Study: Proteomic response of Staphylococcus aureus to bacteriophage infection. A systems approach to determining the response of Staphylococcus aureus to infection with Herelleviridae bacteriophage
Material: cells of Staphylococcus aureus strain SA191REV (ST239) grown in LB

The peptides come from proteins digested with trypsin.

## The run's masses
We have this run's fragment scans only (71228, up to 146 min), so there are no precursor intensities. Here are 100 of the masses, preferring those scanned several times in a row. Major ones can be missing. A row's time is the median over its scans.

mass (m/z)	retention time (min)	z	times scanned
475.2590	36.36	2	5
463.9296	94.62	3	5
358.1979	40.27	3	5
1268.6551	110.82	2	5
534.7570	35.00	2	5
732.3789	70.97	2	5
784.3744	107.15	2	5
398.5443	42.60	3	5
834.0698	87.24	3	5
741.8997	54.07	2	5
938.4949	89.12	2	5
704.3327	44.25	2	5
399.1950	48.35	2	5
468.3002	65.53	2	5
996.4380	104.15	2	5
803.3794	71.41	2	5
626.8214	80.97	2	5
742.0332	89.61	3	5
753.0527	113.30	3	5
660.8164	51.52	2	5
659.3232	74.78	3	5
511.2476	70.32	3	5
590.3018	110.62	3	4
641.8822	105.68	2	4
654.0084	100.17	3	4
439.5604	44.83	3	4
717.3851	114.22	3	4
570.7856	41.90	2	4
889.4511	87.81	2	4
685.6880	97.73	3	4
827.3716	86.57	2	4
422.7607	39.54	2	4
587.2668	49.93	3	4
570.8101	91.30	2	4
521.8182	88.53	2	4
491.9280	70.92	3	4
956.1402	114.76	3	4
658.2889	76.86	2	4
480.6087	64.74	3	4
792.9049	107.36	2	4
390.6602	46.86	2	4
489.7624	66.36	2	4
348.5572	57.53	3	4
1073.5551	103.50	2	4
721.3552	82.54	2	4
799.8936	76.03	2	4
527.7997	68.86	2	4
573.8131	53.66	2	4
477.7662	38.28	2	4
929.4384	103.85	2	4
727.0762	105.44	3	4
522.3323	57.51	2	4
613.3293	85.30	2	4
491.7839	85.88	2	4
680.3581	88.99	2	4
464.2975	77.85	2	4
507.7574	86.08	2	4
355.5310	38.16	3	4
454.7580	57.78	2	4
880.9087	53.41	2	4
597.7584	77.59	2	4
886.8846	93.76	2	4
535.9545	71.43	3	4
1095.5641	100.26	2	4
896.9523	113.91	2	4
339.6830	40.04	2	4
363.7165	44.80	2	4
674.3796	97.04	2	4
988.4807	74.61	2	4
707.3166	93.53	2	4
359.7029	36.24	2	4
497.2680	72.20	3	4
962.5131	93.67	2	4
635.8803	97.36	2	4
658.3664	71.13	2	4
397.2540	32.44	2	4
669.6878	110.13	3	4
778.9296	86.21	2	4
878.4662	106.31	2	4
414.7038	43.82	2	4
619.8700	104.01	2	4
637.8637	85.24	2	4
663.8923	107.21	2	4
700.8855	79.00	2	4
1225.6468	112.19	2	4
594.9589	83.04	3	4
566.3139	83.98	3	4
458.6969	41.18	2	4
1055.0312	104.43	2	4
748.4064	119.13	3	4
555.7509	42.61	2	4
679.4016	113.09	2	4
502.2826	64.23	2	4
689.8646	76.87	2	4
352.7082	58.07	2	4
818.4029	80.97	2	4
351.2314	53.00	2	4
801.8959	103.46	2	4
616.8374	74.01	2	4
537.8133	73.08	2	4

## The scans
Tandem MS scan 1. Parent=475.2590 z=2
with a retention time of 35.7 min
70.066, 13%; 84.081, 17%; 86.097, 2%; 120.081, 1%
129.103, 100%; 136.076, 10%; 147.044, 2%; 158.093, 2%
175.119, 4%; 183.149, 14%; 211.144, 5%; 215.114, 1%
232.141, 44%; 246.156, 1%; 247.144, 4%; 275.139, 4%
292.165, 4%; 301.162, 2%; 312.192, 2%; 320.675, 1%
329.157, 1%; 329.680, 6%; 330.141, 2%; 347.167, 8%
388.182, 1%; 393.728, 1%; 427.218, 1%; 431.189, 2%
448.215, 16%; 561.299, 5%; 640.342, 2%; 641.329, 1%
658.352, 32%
Possible peptides: {"YKPITN[Deamidated]GR": "99%"}
Source protein: Large ribosomal subunit protein uL2 (rplB, P60431)
Peak identities:
175.119,y1 +R
232.141,y2 +G
347.167,y3 +N[Deamidated]
448.215,y4 +T
561.299,y5 +I
658.352,y6 +P
329.680,y6 2+
393.728,y7 2+ +K
292.165,b2 +YK
158.093,y1-NH3
215.114,y2-NH3
329.157,y3-H2O
330.141,y3-NH3
431.189,y4-NH3
640.342,y6-H2O
641.329,y6-NH3
320.675,y6-H2O 2+
275.139,b2-NH3
183.149,internal PI-CO
211.144,internal PI
312.192,internal PIT
427.218,internal PITN[Deamidated]
70.066,immonium P
84.081,immonium K-NH3
86.097,immonium L/I
136.076,immonium Y

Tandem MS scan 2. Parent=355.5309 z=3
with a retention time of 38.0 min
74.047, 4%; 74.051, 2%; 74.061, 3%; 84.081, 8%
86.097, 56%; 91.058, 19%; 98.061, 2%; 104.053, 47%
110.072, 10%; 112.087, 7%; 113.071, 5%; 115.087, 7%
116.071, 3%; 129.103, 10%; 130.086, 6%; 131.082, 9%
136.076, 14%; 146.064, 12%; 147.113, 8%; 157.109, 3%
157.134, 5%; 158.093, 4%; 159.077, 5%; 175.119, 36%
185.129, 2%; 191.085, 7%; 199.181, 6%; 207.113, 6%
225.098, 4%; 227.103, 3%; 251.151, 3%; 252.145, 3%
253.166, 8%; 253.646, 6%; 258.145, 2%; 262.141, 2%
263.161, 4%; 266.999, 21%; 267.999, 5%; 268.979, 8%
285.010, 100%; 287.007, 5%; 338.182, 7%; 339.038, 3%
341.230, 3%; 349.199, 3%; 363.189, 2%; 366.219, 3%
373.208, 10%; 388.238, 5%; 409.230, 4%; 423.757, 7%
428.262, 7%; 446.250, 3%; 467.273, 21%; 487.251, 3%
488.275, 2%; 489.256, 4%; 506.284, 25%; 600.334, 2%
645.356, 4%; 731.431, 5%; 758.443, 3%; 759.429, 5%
Possible peptides: {"MSALRPPHR": "99%"}
Source protein: DEAD-box ATP-dependent RNA helicase CshA (cshA, Q99SH6)
Peak identities:
175.119,y1 +R
409.230,y3 +PH
506.284,y4 +P
253.646,y4 2+
388.238,y6 2+ +LR
423.757,y7 2+ +A
467.273,y8 2+ +S
157.109,y1-H2O
158.093,y1-NH3
488.275,y4-H2O
489.256,y4-NH3
645.356,y5-NH3
758.443,y6-NH3
191.085,a2
341.230,internal ALR
428.262,internal SALR
86.097,immonium L/I
104.053,immonium M
110.072,immonium H
112.087,immonium R-NH3

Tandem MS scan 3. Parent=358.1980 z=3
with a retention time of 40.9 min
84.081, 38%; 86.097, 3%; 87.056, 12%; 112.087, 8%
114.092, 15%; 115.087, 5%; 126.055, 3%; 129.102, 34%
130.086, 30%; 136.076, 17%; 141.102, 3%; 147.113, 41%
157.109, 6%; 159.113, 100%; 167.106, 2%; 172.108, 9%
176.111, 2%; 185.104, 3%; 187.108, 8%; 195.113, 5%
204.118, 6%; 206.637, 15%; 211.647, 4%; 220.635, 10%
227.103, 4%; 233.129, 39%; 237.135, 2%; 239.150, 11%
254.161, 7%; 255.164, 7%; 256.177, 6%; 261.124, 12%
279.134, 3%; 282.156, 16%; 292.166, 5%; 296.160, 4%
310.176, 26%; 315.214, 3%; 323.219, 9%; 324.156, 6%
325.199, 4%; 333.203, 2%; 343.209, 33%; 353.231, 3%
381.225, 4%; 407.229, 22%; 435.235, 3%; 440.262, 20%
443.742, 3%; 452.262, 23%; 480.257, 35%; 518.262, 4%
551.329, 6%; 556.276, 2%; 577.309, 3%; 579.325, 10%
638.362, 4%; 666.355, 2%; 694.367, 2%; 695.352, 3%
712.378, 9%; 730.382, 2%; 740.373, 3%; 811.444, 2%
Possible peptides: {"SVRPPEPYK": "99%"}
Source protein: Large ribosomal subunit protein uL6 (rplF, Q99S36)
Peak identities:
147.113,y1 +K
310.176,y2 +Y
407.229,y3 +P
204.118,y3 2+
730.382,y6 +PPE
443.742,y7 2+ +R
187.108,b2 +SV
343.209,b3 +R
172.108,b3 2+
440.262,b4 +P
220.635,b4 2+
666.355,b6 +PE
129.102,y1-H2O
130.086,y1-NH3
292.166,y2-H2O
518.262,y4-H2O
325.199,b3-H2O
159.113,a2
315.214,a3
638.362,a6
195.113,internal PP
227.103,internal PE
233.129,internal PY-CO
254.161,internal RP
256.177,internal VR
261.124,internal PY
324.156,internal PPE
353.231,internal VRP
480.257,internal RPPE
84.081,immonium K-NH3
112.087,immonium R-NH3
136.076,immonium Y

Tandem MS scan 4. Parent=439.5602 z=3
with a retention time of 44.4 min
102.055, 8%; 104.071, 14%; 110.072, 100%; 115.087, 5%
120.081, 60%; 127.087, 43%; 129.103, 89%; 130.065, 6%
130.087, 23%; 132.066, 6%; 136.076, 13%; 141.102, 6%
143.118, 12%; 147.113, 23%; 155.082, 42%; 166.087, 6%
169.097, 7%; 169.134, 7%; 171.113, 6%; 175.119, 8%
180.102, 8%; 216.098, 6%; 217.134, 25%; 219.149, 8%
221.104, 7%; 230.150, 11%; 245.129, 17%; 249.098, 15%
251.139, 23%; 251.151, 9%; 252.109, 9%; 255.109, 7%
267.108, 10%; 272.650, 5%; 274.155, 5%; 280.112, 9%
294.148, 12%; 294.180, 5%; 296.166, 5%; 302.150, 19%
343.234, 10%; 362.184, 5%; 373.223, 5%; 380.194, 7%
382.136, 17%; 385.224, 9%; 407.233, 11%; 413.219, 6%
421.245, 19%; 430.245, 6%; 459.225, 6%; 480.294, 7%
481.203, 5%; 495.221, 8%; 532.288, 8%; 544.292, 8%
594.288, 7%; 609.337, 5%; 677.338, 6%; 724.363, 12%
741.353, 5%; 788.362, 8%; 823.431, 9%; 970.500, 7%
Possible peptides: {"KGPFVDEHLM[Oxidation]K": "99%"}
Source protein: Small ribosomal subunit protein uS19 (rpsS, P66493)
Peak identities:
147.113,y1 +K
294.148,y2 +M[Oxidation]
407.233,y3 +L
544.292,y4 +H
272.650,y4 2+
788.362,y6 +DE
430.245,b4
129.103,y1-H2O
130.087,y1-NH3
230.150,y2-CH4SO
343.234,y3-CH4SO
480.294,y4-CH4SO
609.337,y5-CH4SO
724.363,y6-CH4SO
823.431,y7-CH4SO
970.500,y8-CH4SO
169.097,b2-NH3
413.219,b4-NH3
302.150,internal GPF
362.184,internal EHL-H2O
380.194,internal EHL
382.136,internal DEH
459.225,internal PFVD
481.203,internal VDEH
495.221,internal DEHL
102.055,immonium E
110.072,immonium H
120.081,immonium F

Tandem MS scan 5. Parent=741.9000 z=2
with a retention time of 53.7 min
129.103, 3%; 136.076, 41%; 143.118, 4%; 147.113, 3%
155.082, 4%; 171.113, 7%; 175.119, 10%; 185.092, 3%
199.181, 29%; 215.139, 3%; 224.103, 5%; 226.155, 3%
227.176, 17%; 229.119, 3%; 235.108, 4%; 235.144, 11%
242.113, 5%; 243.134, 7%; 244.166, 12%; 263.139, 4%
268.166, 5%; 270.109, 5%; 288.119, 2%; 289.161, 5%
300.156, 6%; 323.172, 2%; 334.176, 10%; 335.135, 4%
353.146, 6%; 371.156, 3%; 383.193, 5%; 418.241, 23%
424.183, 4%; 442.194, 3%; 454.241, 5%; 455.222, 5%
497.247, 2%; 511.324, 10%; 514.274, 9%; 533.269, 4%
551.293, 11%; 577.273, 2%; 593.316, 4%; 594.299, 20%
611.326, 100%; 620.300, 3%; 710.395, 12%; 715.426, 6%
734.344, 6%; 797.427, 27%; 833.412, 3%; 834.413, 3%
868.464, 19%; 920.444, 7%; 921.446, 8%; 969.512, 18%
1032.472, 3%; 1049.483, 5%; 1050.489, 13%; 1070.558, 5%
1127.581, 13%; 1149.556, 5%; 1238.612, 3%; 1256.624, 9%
Possible peptides: {"ILEGTTASVPPQGGR": "99%"}
Source protein: ATP-dependent Clp protease ATP-binding subunit ClpX (clpX, P63789)
Peak identities:
175.119,y1 +R
289.161,y3 +GG
514.274,y5 +PQ
611.326,y6 +P
710.395,y7 +V
797.427,y8 +S
868.464,y9 +A
1070.558,y11 +TT
1127.581,y12 +G
1256.624,y13 +E
227.176,b2 +IL
497.247,y5-NH3
594.299,y6-NH3
1238.612,y13-H2O
620.300,y13-NH3 2+
199.181,a2
215.139,internal LE-CO
243.134,internal LE
270.109,internal EGT-H2O
288.119,internal EGT
300.156,internal LEG
323.172,internal PPQ

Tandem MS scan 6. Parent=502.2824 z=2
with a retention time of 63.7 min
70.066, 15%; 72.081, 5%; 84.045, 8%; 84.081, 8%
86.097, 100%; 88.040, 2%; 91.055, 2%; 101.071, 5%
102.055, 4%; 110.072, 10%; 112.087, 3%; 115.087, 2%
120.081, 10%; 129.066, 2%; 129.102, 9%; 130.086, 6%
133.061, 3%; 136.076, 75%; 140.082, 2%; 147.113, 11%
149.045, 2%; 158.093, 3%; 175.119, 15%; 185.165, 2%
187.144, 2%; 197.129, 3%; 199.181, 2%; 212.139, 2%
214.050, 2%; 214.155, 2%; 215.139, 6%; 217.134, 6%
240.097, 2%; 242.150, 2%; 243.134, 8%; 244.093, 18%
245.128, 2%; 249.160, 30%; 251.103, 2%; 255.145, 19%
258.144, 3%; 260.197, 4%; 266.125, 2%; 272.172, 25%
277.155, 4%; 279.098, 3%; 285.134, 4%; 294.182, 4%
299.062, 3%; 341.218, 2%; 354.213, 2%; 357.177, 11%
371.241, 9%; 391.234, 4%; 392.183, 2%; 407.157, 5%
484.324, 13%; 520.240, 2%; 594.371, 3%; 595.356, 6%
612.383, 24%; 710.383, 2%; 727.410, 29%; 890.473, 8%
Possible peptides: {"IYDQLVPR": "99%"}
Source protein: Putative aldehyde dehydrogenase AldA (aldA, Q99X54)
Peak identities:
175.119,y1 +R
272.172,y2 +P
371.241,y3 +V
484.324,y4 +L
612.383,y5 +Q
727.410,y6 +D
890.473,y7 +Y
277.155,b2 +IY
392.183,b3 +D
520.240,b4 +Q
158.093,y1-NH3
255.145,y2-NH3
354.213,y3-NH3
595.356,y5-NH3
710.383,y6-NH3
249.160,a2
197.129,internal VP
214.155,internal QL-CO
242.150,internal QL
244.093,internal DQ
251.103,internal YD-CO
279.098,internal YD
341.218,internal QLV
357.177,internal DQL
407.157,internal YDQ
70.066,immonium P
72.081,immonium V
84.045,immonium Q-NH3
86.097,immonium L/I
88.040,immonium D
101.071,immonium Q
112.087,immonium R-NH3
136.076,immonium Y

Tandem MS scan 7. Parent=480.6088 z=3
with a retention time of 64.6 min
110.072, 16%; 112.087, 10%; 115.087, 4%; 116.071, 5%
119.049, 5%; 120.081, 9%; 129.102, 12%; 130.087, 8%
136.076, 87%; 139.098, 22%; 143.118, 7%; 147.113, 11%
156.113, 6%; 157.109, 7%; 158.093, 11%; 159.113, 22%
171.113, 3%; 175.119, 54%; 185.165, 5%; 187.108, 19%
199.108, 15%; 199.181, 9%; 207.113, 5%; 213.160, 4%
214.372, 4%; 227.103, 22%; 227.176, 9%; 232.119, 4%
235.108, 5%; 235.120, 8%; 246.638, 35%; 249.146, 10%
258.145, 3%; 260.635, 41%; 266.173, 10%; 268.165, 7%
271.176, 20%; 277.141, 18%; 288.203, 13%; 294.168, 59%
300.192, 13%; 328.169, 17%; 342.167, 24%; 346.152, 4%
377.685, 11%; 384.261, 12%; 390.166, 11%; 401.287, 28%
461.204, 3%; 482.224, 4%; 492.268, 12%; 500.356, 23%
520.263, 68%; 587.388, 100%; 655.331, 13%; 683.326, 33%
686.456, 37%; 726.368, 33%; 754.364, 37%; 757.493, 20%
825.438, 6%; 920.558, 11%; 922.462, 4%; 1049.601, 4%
Possible peptides: {"RHPEYAVSVLLR": "99%"}
Source protein: Albumin (ALB, P02769, Bos taurus), a common contaminant
Peak identities:
175.119,y1 +R
288.203,y2 +L
401.287,y3 +L
500.356,y4 +V
587.388,y5 +S
686.456,y6 +V
757.493,y7 +A
920.558,y8 +Y
1049.601,y9 +E
294.168,b2 +RH
520.263,b4 +PE
260.635,b4 2+
683.326,b5 +Y
342.167,b5 2+
754.364,b6 +A
377.685,b6 2+
157.109,y1-H2O
158.093,y1-NH3
271.176,y2-NH3
384.261,y3-NH3
277.141,b2-NH3
187.108,b3-H2O 2+
922.462,b8-H2O
266.173,a2
492.268,a4
655.331,a5
726.368,a6
143.118,internal AV-CO
171.113,internal AV
185.165,internal VL-CO
199.108,internal PE-CO
199.181,internal LL-CO
207.113,internal YA-CO
213.160,internal VL
227.103,internal PE
227.176,internal LL
235.108,internal YA
235.120,internal HP
258.145,internal AVS
300.192,internal SVL
390.166,internal PEY
461.204,internal PEYA
110.072,immonium H
112.087,immonium R-NH3
136.076,immonium Y

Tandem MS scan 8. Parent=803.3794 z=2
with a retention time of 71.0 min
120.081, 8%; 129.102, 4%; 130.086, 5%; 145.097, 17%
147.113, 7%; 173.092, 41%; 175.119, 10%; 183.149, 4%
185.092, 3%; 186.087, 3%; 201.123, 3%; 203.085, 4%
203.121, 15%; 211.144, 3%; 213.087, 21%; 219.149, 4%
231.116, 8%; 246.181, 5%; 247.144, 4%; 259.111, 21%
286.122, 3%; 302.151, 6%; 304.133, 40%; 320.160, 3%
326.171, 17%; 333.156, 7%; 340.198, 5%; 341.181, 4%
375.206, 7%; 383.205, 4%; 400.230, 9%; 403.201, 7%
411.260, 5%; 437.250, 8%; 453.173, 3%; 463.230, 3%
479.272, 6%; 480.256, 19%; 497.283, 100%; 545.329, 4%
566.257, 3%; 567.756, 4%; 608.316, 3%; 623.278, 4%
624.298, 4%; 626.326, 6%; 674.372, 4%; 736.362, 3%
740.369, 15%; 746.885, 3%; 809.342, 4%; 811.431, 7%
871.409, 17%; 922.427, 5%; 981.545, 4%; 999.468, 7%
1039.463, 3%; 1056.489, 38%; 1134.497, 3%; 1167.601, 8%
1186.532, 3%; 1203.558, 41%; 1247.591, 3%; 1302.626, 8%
Possible peptides: {"TAMVFGQMNEPPGAR": "99%"}
Source protein: ATP synthase subunit beta (atpD, P63679)
Peak identities:
175.119,y1 +R
400.230,y4 +PGA
497.283,y5 +P
626.326,y6 +E
740.369,y7 +N
871.409,y8 +M
999.468,y9 +Q
1056.489,y10 +G
1203.558,y11 +F
1302.626,y12 +V
173.092,b2 +TA
304.133,b3 +M
403.201,b4 +V
383.205,y4-NH3
480.256,y5-NH3
608.316,y6-H2O
1039.463,y10-NH3
1186.532,y11-NH3
286.122,b3-H2O
145.097,a2
375.206,a4
186.087,internal GQ
203.085,internal AM
203.121,internal MV-CO
219.149,internal VF-CO
231.116,internal MV
247.144,internal VF
302.151,internal AMV
333.156,internal FGQ
120.081,immonium F
Likely interfering peptide: LPDIGEGIHEGEIVK/2 at m/z 803.43, with y1 147.113, b2 211.144, y2 246.181, b3 326.171, y5 545.329, y6 674.372, y7 811.431, y11 1167.601, b12 1247.591

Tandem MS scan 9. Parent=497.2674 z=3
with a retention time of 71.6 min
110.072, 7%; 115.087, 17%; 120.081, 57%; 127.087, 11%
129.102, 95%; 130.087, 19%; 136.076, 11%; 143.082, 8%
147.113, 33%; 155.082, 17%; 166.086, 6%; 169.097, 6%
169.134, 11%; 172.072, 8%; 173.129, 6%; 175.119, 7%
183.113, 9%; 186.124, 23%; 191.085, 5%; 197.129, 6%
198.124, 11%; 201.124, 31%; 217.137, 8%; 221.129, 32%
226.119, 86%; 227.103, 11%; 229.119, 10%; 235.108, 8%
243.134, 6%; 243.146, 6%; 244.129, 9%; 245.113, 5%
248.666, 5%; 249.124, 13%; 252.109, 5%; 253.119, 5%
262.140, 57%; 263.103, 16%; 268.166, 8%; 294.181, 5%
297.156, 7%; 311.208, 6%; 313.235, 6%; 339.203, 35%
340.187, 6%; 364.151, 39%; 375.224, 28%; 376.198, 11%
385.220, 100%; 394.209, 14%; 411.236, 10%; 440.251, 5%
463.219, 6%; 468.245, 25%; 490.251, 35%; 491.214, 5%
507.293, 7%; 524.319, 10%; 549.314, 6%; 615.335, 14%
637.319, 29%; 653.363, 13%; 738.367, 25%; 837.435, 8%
Possible peptides: {"GKPQIEVTFDIDK": "99%"}
Source protein: Chaperone protein DnaK (dnaK, P45554)
Peak identities:
147.113,y1 +K
262.140,y2 +D
375.224,y3 +I
490.251,y4 +D
637.319,y5 +F
738.367,y6 +T
837.435,y7 +V
186.124,b2 +GK
411.236,b4 +PQ
524.319,b5 +I
653.363,b6 +E
129.102,y1-H2O
130.087,y1-NH3
244.129,y2-H2O
245.113,y2-NH3
169.097,b2-NH3
394.209,b4-NH3
507.293,b5-NH3
339.203,internal PQI
364.151,internal TFD
463.219,internal VTFD
468.245,internal PQIE
491.214,internal FDID
120.081,immonium F

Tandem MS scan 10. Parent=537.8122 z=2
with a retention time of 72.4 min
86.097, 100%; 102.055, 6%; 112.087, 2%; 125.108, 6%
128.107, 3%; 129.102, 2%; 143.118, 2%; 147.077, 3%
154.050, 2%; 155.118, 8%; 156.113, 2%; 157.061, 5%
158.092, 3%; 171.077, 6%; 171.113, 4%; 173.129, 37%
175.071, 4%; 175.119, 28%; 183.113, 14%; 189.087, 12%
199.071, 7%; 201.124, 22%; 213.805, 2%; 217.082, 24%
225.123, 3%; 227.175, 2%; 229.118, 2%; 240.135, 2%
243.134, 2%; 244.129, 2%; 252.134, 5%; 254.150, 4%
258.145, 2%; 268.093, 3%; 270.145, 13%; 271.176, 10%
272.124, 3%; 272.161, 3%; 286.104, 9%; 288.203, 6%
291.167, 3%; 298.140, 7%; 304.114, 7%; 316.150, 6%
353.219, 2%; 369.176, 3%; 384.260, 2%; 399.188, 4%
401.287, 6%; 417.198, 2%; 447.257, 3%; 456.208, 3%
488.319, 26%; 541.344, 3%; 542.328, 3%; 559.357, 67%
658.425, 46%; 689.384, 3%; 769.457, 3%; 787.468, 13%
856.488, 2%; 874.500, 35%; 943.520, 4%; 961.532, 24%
Possible peptides: {"LSSEVASILR": "99%"}
Source protein: Large ribosomal subunit protein uL13 (rplM, Q99S51)
Peak identities:
175.119,y1 +R
288.203,y2 +L
401.287,y3 +I
488.319,y4 +S
559.357,y5 +A
658.425,y6 +V
787.468,y7 +E
874.500,y8 +S
961.532,y9 +S
201.124,b2 +LS
417.198,b4 +SE
158.092,y1-NH3
271.176,y2-NH3
384.260,y3-NH3
541.344,y5-H2O
542.328,y5-NH3
769.457,y7-H2O
856.488,y8-H2O
943.520,y9-H2O
183.113,b2-H2O
270.145,b3-H2O
399.188,b4-H2O
173.129,a2
143.118,internal VA-CO
147.077,internal SS-CO
157.061,internal SS-H2O
171.113,internal VA
175.071,internal SS
189.087,internal SE-CO
199.071,internal SE-H2O
217.082,internal SE
227.175,internal IL
229.118,internal EV
240.135,internal VAS-H2O
254.150,internal ASI-H2O
258.145,internal VAS
272.161,internal ASI
286.104,internal SSE-H2O
298.140,internal SEV-H2O
304.114,internal SSE
316.150,internal SEV
86.097,immonium L/I
102.055,immonium E
112.087,immonium R-NH3

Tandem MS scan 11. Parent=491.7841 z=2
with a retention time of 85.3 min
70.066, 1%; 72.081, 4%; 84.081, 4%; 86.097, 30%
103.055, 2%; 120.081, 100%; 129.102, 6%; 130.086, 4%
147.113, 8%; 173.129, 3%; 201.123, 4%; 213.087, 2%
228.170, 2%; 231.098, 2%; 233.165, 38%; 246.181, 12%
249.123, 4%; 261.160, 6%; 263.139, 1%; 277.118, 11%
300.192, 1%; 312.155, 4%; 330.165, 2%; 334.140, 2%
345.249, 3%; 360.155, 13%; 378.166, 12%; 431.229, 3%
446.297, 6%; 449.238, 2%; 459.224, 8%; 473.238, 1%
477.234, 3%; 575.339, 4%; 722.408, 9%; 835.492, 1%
Possible peptides: {"FLFETVVK": "99%"}
Source protein: Glucose-6-phosphate isomerase (pgi, P64194)
Peak identities:
147.113,y1 +K
246.181,y2 +V
345.249,y3 +V
446.297,y4 +T
575.339,y5 +E
722.408,y6 +F
835.492,y7 +L
261.160,b2 +FL
129.102,y1-H2O
130.086,y1-NH3
228.170,y2-H2O
233.165,a2
173.129,internal TV-CO
201.123,internal TV
213.087,internal ET-H2O
231.098,internal ET
249.123,internal FE-CO
277.118,internal FE
300.192,internal TVV
312.155,internal ETV-H2O
330.165,internal ETV
360.155,internal FET-H2O
378.166,internal FET
477.234,internal FETV
72.081,immonium V
84.081,immonium K-NH3
86.097,immonium L/I
120.081,immonium F

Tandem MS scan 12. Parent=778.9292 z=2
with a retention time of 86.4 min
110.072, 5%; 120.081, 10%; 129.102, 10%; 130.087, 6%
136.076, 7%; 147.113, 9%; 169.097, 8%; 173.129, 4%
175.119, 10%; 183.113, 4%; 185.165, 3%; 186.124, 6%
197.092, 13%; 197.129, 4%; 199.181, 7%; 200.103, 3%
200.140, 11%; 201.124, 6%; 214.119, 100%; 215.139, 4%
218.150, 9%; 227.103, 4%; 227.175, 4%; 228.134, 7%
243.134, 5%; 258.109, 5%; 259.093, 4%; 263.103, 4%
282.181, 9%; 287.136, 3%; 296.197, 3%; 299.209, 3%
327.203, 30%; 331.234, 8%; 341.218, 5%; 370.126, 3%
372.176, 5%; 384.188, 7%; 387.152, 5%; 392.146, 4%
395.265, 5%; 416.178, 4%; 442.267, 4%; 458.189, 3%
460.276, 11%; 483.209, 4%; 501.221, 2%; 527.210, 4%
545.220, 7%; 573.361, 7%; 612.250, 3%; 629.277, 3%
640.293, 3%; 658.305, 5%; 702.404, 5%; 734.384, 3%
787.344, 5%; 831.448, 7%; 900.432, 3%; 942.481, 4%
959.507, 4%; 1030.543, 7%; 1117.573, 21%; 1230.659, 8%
Possible peptides: {"VNLLSAQEEIELAK": "99%"}
Source protein: RNA polymerase sigma factor SigA (sigA, P0A0I8)
Peak identities:
147.113,y1 +K
218.150,y2 +A
331.234,y3 +L
460.276,y4 +E
573.361,y5 +I
702.404,y6 +E
831.448,y7 +E
959.507,y8 +Q
1030.543,y9 +A
1117.573,y10 +S
1230.659,y11 +L
214.119,b2 +VN
327.203,b3 +L
129.102,y1-H2O
130.087,y1-NH3
200.140,y2-H2O
201.124,y2-NH3
442.267,y4-H2O
942.481,y8-NH3
197.092,b2-NH3
186.124,a2
299.209,a3
199.181,internal LL-CO
200.103,internal AQ
215.139,internal EI-CO
227.175,internal LL
228.134,internal NL
243.134,internal EI
258.109,internal QE
259.093,internal EE
287.136,internal SAQ
341.218,internal NLL
372.176,internal EEI
387.152,internal QEE
416.178,internal SAQE
458.189,internal AQEE
501.221,internal EEIE

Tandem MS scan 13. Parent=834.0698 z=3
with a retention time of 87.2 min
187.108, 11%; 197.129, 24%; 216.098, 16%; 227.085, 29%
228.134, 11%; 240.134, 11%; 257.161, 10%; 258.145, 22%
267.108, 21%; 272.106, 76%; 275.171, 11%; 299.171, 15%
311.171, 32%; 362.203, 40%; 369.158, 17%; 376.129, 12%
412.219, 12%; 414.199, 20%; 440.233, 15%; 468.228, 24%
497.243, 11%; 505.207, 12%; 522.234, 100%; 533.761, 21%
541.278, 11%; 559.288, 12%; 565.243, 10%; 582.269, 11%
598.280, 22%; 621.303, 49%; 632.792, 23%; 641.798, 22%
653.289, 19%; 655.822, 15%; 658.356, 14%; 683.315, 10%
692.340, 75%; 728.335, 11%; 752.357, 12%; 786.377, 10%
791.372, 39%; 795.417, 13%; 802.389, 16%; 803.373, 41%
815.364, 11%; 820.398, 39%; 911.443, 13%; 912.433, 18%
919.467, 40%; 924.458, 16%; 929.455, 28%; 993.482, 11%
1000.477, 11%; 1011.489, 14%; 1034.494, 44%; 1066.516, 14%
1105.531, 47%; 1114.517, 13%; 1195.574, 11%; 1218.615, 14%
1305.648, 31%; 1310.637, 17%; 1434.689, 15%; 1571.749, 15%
Possible peptides: {"C[Pyro-carbamidomethyl]KPVNTFVHESLADVQAVC[Carbamidomethyl]SQK": "75%", "something unlisted": "25%"}
Source protein: Ribonuclease pancreatic (RNASE1, P61823, Bos taurus), a common contaminant, if the peptide is right
Peak identities:
275.171,y2 +QK
362.203,y3 +S
522.234,y4 +C[Carbamidomethyl]
621.303,y5 +V
692.340,y6 +A
820.398,y7 +Q
919.467,y8 +V
1034.494,y9 +D
1105.531,y10 +A
1218.615,y11 +L
1305.648,y12 +S
1434.689,y13 +E
1571.749,y14 +H
786.377,y14 2+
272.106,b2 +C[Pyro-carbamidomethyl]K
369.158,b3 +P
468.228,b4 +V
582.269,b5 +N
683.315,b6 +T
929.455,b8 +FV
1066.516,b9 +H
533.761,b9 2+
598.280,b10 2+ +E
641.798,b11 2+ +S
791.372,b14 2+ +LAD
257.161,y2-H2O
258.145,y2-NH3
505.207,y4-NH3
802.389,y7-H2O
803.373,y7-NH3
565.243,b5-NH3
911.443,b8-H2O
912.433,b8-NH3
632.792,b11-H2O 2+
440.233,a4
197.129,internal PV
216.098,internal NT
228.134,internal VQ
267.108,internal HE
299.171,internal VQA
311.171,internal PVN
376.129,internal C[Carbamidomethyl]SQ
412.219,internal PVNT
414.199,internal ADVQ
559.288,internal PVNTF
658.356,internal PVNTFV

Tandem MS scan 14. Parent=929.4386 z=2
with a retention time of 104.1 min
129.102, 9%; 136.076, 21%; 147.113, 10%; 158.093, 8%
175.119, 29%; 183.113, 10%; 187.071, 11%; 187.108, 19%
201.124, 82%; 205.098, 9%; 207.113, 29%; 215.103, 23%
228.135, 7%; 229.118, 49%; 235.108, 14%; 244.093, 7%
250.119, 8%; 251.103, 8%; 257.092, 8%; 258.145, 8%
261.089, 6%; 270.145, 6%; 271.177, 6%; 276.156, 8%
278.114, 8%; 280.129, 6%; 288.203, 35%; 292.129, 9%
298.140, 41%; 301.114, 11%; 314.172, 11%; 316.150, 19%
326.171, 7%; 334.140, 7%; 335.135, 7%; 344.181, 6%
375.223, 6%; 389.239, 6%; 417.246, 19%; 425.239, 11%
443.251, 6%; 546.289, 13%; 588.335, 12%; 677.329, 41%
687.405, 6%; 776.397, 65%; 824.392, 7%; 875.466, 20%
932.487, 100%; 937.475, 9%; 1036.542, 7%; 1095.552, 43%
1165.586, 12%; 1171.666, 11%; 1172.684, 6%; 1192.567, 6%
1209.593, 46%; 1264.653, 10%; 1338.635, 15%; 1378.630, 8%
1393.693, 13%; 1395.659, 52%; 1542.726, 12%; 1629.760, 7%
Possible peptides: {"DLSFGENYGVVMEELR": "99%"}
Source protein: Thiol peroxidase (tpx, X5E3L6)
Peak identities:
175.119,y1 +R
288.203,y2 +L
417.246,y3 +E
546.289,y4 +E
677.329,y5 +M
776.397,y6 +V
875.466,y7 +V
932.487,y8 +G
1095.552,y9 +Y
1209.593,y10 +N
1338.635,y11 +E
1395.659,y12 +G
1542.726,y13 +F
1629.760,y14 +S
229.118,b2 +DL
316.150,b3 +S
158.093,y1-NH3
271.177,y2-NH3
1192.567,y10-NH3
1378.630,y12-NH3
298.140,b3-H2O
201.124,a2
187.071,internal GE
205.098,internal FG
207.113,internal SF-CO
235.108,internal SF
244.093,internal EN
250.119,internal NY-CO
261.089,internal ME
278.114,internal NY
292.129,internal SFG
301.114,internal GEN
334.140,internal FGE
335.135,internal NYG
136.076,immonium Y

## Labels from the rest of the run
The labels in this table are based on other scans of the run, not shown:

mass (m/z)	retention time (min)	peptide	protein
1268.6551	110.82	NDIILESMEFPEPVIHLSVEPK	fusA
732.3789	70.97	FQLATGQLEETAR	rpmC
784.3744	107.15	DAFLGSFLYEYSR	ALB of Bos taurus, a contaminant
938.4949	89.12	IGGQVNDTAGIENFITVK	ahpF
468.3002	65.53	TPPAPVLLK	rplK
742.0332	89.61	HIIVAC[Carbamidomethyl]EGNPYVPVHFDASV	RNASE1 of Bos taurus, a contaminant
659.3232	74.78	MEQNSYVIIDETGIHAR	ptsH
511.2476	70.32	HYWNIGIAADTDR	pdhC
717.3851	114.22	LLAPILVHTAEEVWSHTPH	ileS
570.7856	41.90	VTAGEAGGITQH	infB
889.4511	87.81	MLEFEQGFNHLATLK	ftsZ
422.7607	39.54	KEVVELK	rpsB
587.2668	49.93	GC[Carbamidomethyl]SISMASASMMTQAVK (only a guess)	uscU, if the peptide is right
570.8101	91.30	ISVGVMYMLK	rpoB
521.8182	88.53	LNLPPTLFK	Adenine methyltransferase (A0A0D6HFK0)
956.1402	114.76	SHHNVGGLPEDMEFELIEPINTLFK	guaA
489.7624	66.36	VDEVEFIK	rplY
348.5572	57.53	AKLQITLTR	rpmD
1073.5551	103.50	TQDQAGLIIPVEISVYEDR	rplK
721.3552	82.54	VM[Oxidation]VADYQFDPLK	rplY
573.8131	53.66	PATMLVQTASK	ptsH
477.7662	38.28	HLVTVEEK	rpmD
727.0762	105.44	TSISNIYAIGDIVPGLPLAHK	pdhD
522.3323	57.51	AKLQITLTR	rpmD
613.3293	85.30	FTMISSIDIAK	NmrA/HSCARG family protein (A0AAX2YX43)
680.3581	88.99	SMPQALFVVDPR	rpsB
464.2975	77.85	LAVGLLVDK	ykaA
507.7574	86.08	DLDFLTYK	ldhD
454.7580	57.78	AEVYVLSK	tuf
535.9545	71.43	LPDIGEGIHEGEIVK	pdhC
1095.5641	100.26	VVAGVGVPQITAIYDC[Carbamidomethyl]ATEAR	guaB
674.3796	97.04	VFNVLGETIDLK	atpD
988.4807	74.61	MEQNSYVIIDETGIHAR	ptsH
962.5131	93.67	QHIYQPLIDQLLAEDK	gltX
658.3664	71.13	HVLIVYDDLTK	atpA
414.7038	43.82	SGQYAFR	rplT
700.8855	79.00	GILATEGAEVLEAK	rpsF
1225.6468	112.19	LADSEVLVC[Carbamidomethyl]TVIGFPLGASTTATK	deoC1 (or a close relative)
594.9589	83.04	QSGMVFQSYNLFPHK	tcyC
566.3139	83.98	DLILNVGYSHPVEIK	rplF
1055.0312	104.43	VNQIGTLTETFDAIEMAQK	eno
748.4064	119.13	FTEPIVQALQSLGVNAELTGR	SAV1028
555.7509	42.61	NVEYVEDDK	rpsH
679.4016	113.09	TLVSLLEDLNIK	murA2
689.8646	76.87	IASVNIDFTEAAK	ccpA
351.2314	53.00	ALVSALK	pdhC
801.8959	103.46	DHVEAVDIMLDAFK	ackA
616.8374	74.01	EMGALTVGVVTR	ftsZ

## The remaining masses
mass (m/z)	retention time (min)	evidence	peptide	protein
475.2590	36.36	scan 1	YKPITN[Deamidated]GR	rplB
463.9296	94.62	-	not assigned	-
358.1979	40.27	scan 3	SVRPPEPYK	rplF
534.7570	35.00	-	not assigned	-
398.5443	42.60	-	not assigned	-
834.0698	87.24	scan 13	C[Pyro-carbamidomethyl]KPVNTFVHESLADVQAVC[Carbamidomethyl]SQK (uncertain)	RNASE1 of Bos taurus, a contaminant, if the peptide is right
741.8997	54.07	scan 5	ILEGTTASVPPQGGR	clpX
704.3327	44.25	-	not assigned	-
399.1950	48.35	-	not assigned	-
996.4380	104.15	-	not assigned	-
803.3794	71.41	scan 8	TAMVFGQMNEPPGAR	atpD
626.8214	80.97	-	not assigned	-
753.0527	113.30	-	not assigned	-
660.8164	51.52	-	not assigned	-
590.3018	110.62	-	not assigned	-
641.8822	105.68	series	likely an ethoxylated polymer, one of a series with steps of C2H4O	-
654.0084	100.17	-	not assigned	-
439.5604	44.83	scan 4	KGPFVDEHLM[Oxidation]K	rpsS
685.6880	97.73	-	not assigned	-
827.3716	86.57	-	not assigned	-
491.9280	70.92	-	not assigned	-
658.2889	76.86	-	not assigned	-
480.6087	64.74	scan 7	RHPEYAVSVLLR	ALB of Bos taurus, a contaminant
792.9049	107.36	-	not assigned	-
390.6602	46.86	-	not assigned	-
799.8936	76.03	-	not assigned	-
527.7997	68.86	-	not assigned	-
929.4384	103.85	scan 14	DLSFGENYGVVMEELR	tpx
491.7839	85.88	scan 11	FLFETVVK	pgi
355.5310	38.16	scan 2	MSALRPPHR	cshA
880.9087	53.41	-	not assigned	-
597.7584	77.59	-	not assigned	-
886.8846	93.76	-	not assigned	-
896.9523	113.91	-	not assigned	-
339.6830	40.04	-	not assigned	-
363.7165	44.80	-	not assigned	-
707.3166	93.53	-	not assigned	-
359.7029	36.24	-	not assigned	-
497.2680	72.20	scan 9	GKPQIEVTFDIDK	dnaK
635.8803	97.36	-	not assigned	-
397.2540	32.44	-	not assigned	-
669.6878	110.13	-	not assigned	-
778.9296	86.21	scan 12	VNLLSAQEEIELAK	sigA
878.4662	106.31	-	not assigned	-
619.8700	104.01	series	likely an ethoxylated polymer, one of a series with steps of C2H4O	-
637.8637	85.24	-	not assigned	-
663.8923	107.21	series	likely an ethoxylated polymer, one of a series with steps of C2H4O	-
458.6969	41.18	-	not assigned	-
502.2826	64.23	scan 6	IYDQLVPR	aldA
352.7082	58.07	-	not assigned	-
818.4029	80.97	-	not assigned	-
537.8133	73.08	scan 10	LSSEVASILR	rplM

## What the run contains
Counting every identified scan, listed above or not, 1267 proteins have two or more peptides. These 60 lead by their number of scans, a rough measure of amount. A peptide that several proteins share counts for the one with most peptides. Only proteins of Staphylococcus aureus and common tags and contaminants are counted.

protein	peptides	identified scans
Elongation factor Tu (tuf, P64028)	88	1028
Elongation factor G (fusA, P68790)	87	755
Glyceraldehyde-3-phosphate dehydrogenase (gapA, P0A038)	34	585
Enolase (eno, O69174)	41	480
Large ribosomal subunit protein uL2 (rplB, P60431)	37	321
Elongation factor Ts (tsf, P64054)	22	318
Large ribosomal subunit protein uL1 (rplA, P66091)	22	304
Dihydrolipoyllysine-residue acetyltransferase component of pyruvate dehydrogenase complex (pdhC, Q59821)	34	261
Pyruvate dehydrogenase E1 component subunit beta (pdhB, P0A0A3)	32	248
DNA-directed RNA polymerase subunit beta' (rpoC, P60284)	118	243
Large ribosomal subunit protein uL4 (rplD, P61058)	18	212
Formate acetyltransferase (pflB, Q99WZ7)	67	199
DNA-directed RNA polymerase subunit beta (rpoB, P60278)	83	196
Probable malate:quinone oxidoreductase 2 (mqo2, P65424)	52	187
Dihydrolipoyl dehydrogenase (pdhD, P0A0E8)	37	180
Large ribosomal subunit protein uL16 (rplP, Q99S28)	16	180
Albumin (ALB, P02769, Bos taurus), a common contaminant	67	179
Pyruvate kinase (pyk, Q99TG5)	46	175
Large ribosomal subunit protein uL3 (rplC, P60448)	20	175
Chaperone protein DnaK (dnaK, P45554)	43	162
Small ribosomal subunit protein uS4 (rpsD, P66562)	33	160
Small ribosomal subunit protein uS2 (rpsB, P66543)	27	159
Small ribosomal subunit protein uS13 (rpsM, P66387)	14	156
Type II NADH:quinone oxidoreductase (SAV0941, Q99VE0)	31	152
Alkaline shock protein 23 (asp23, P0A0P8)	8	150
Transketolase (tkt, P66962)	57	141
Glutamine synthetase (glnA, P0A040)	38	140
Pyruvate dehydrogenase E1 component subunit alpha (pdhA, P60089)	32	140
Large ribosomal subunit protein uL6 (rplF, Q99S36)	21	139
Large ribosomal subunit protein uL10 (rplJ, P66048)	20	133
ATP synthase subunit beta (atpD, P63679)	37	126
Trigger factor (tig, P66934)	23	126
Small ribosomal subunit protein uS5 (rpsE, P66578)	20	124
Small ribosomal subunit protein uS8 (rpsH, P66629)	15	124
Inosine-5'-monophosphate dehydrogenase (guaB, P65169)	37	123
Phosphoglycerate kinase (pgk, P68820)	30	122
Probable manganese-dependent inorganic pyrophosphatase (ppaC, P65752)	23	120
3-oxoacyl-[acyl-carrier-protein] synthase 2 (fabF, Q99VA6)	23	118
DNA-binding protein HU (hup, Q99U17)	12	117
Large ribosomal subunit protein uL5 (rplE, Q99S33)	20	113
Small ribosomal subunit protein bS6 (rpsF, P66595)	13	111
Translation initiation factor IF-2 (infB, P65133)	32	110
Large ribosomal subunit protein bL12 (rplL, P66061)	9	110
Cell division protein FtsZ (ftsZ, P0A031)	26	108
Large ribosomal subunit protein bL25 (rplY, Q99WA2)	15	105
GMP synthase [glutamine-hydrolyzing] (guaA, P64296)	31	103
ABC superfamily ATP binding cassette transporter, ABC protein (sufC, A0A0D1IDK8)	23	103
Aconitate hydratase A (acnA, P63433)	55	99
Isoleucine--tRNA ligase (ileS, P67508)	53	97
Small ribosomal subunit protein uS3 (rpsC, P66552)	38	97
DEAD-box ATP-dependent RNA helicase CshA (cshA, Q99SH6)	33	97
Large ribosomal subunit protein bL31B (rpmE2, P66195)	18	97
Fructose-bisphosphate aldolase (fba, P67477)	32	95
Polyribonucleotide nucleotidyltransferase (pnp, Q99UJ8)	42	94
Large ribosomal subunit assembly factor BipA (typA, A0A6A9GV69)	35	92
Large ribosomal subunit protein uL15 (rplO, P0A0F5)	17	92
Aerobic glycerol-3-phosphate dehydrogenase (glpD, Q99UH2)	37	91
Cysteine synthase (cysK, P63870)	24	91
Ribose-phosphate pyrophosphokinase (prs, P65236)	22	90
Glycine--tRNA ligase (glyQS, P67034)	40	87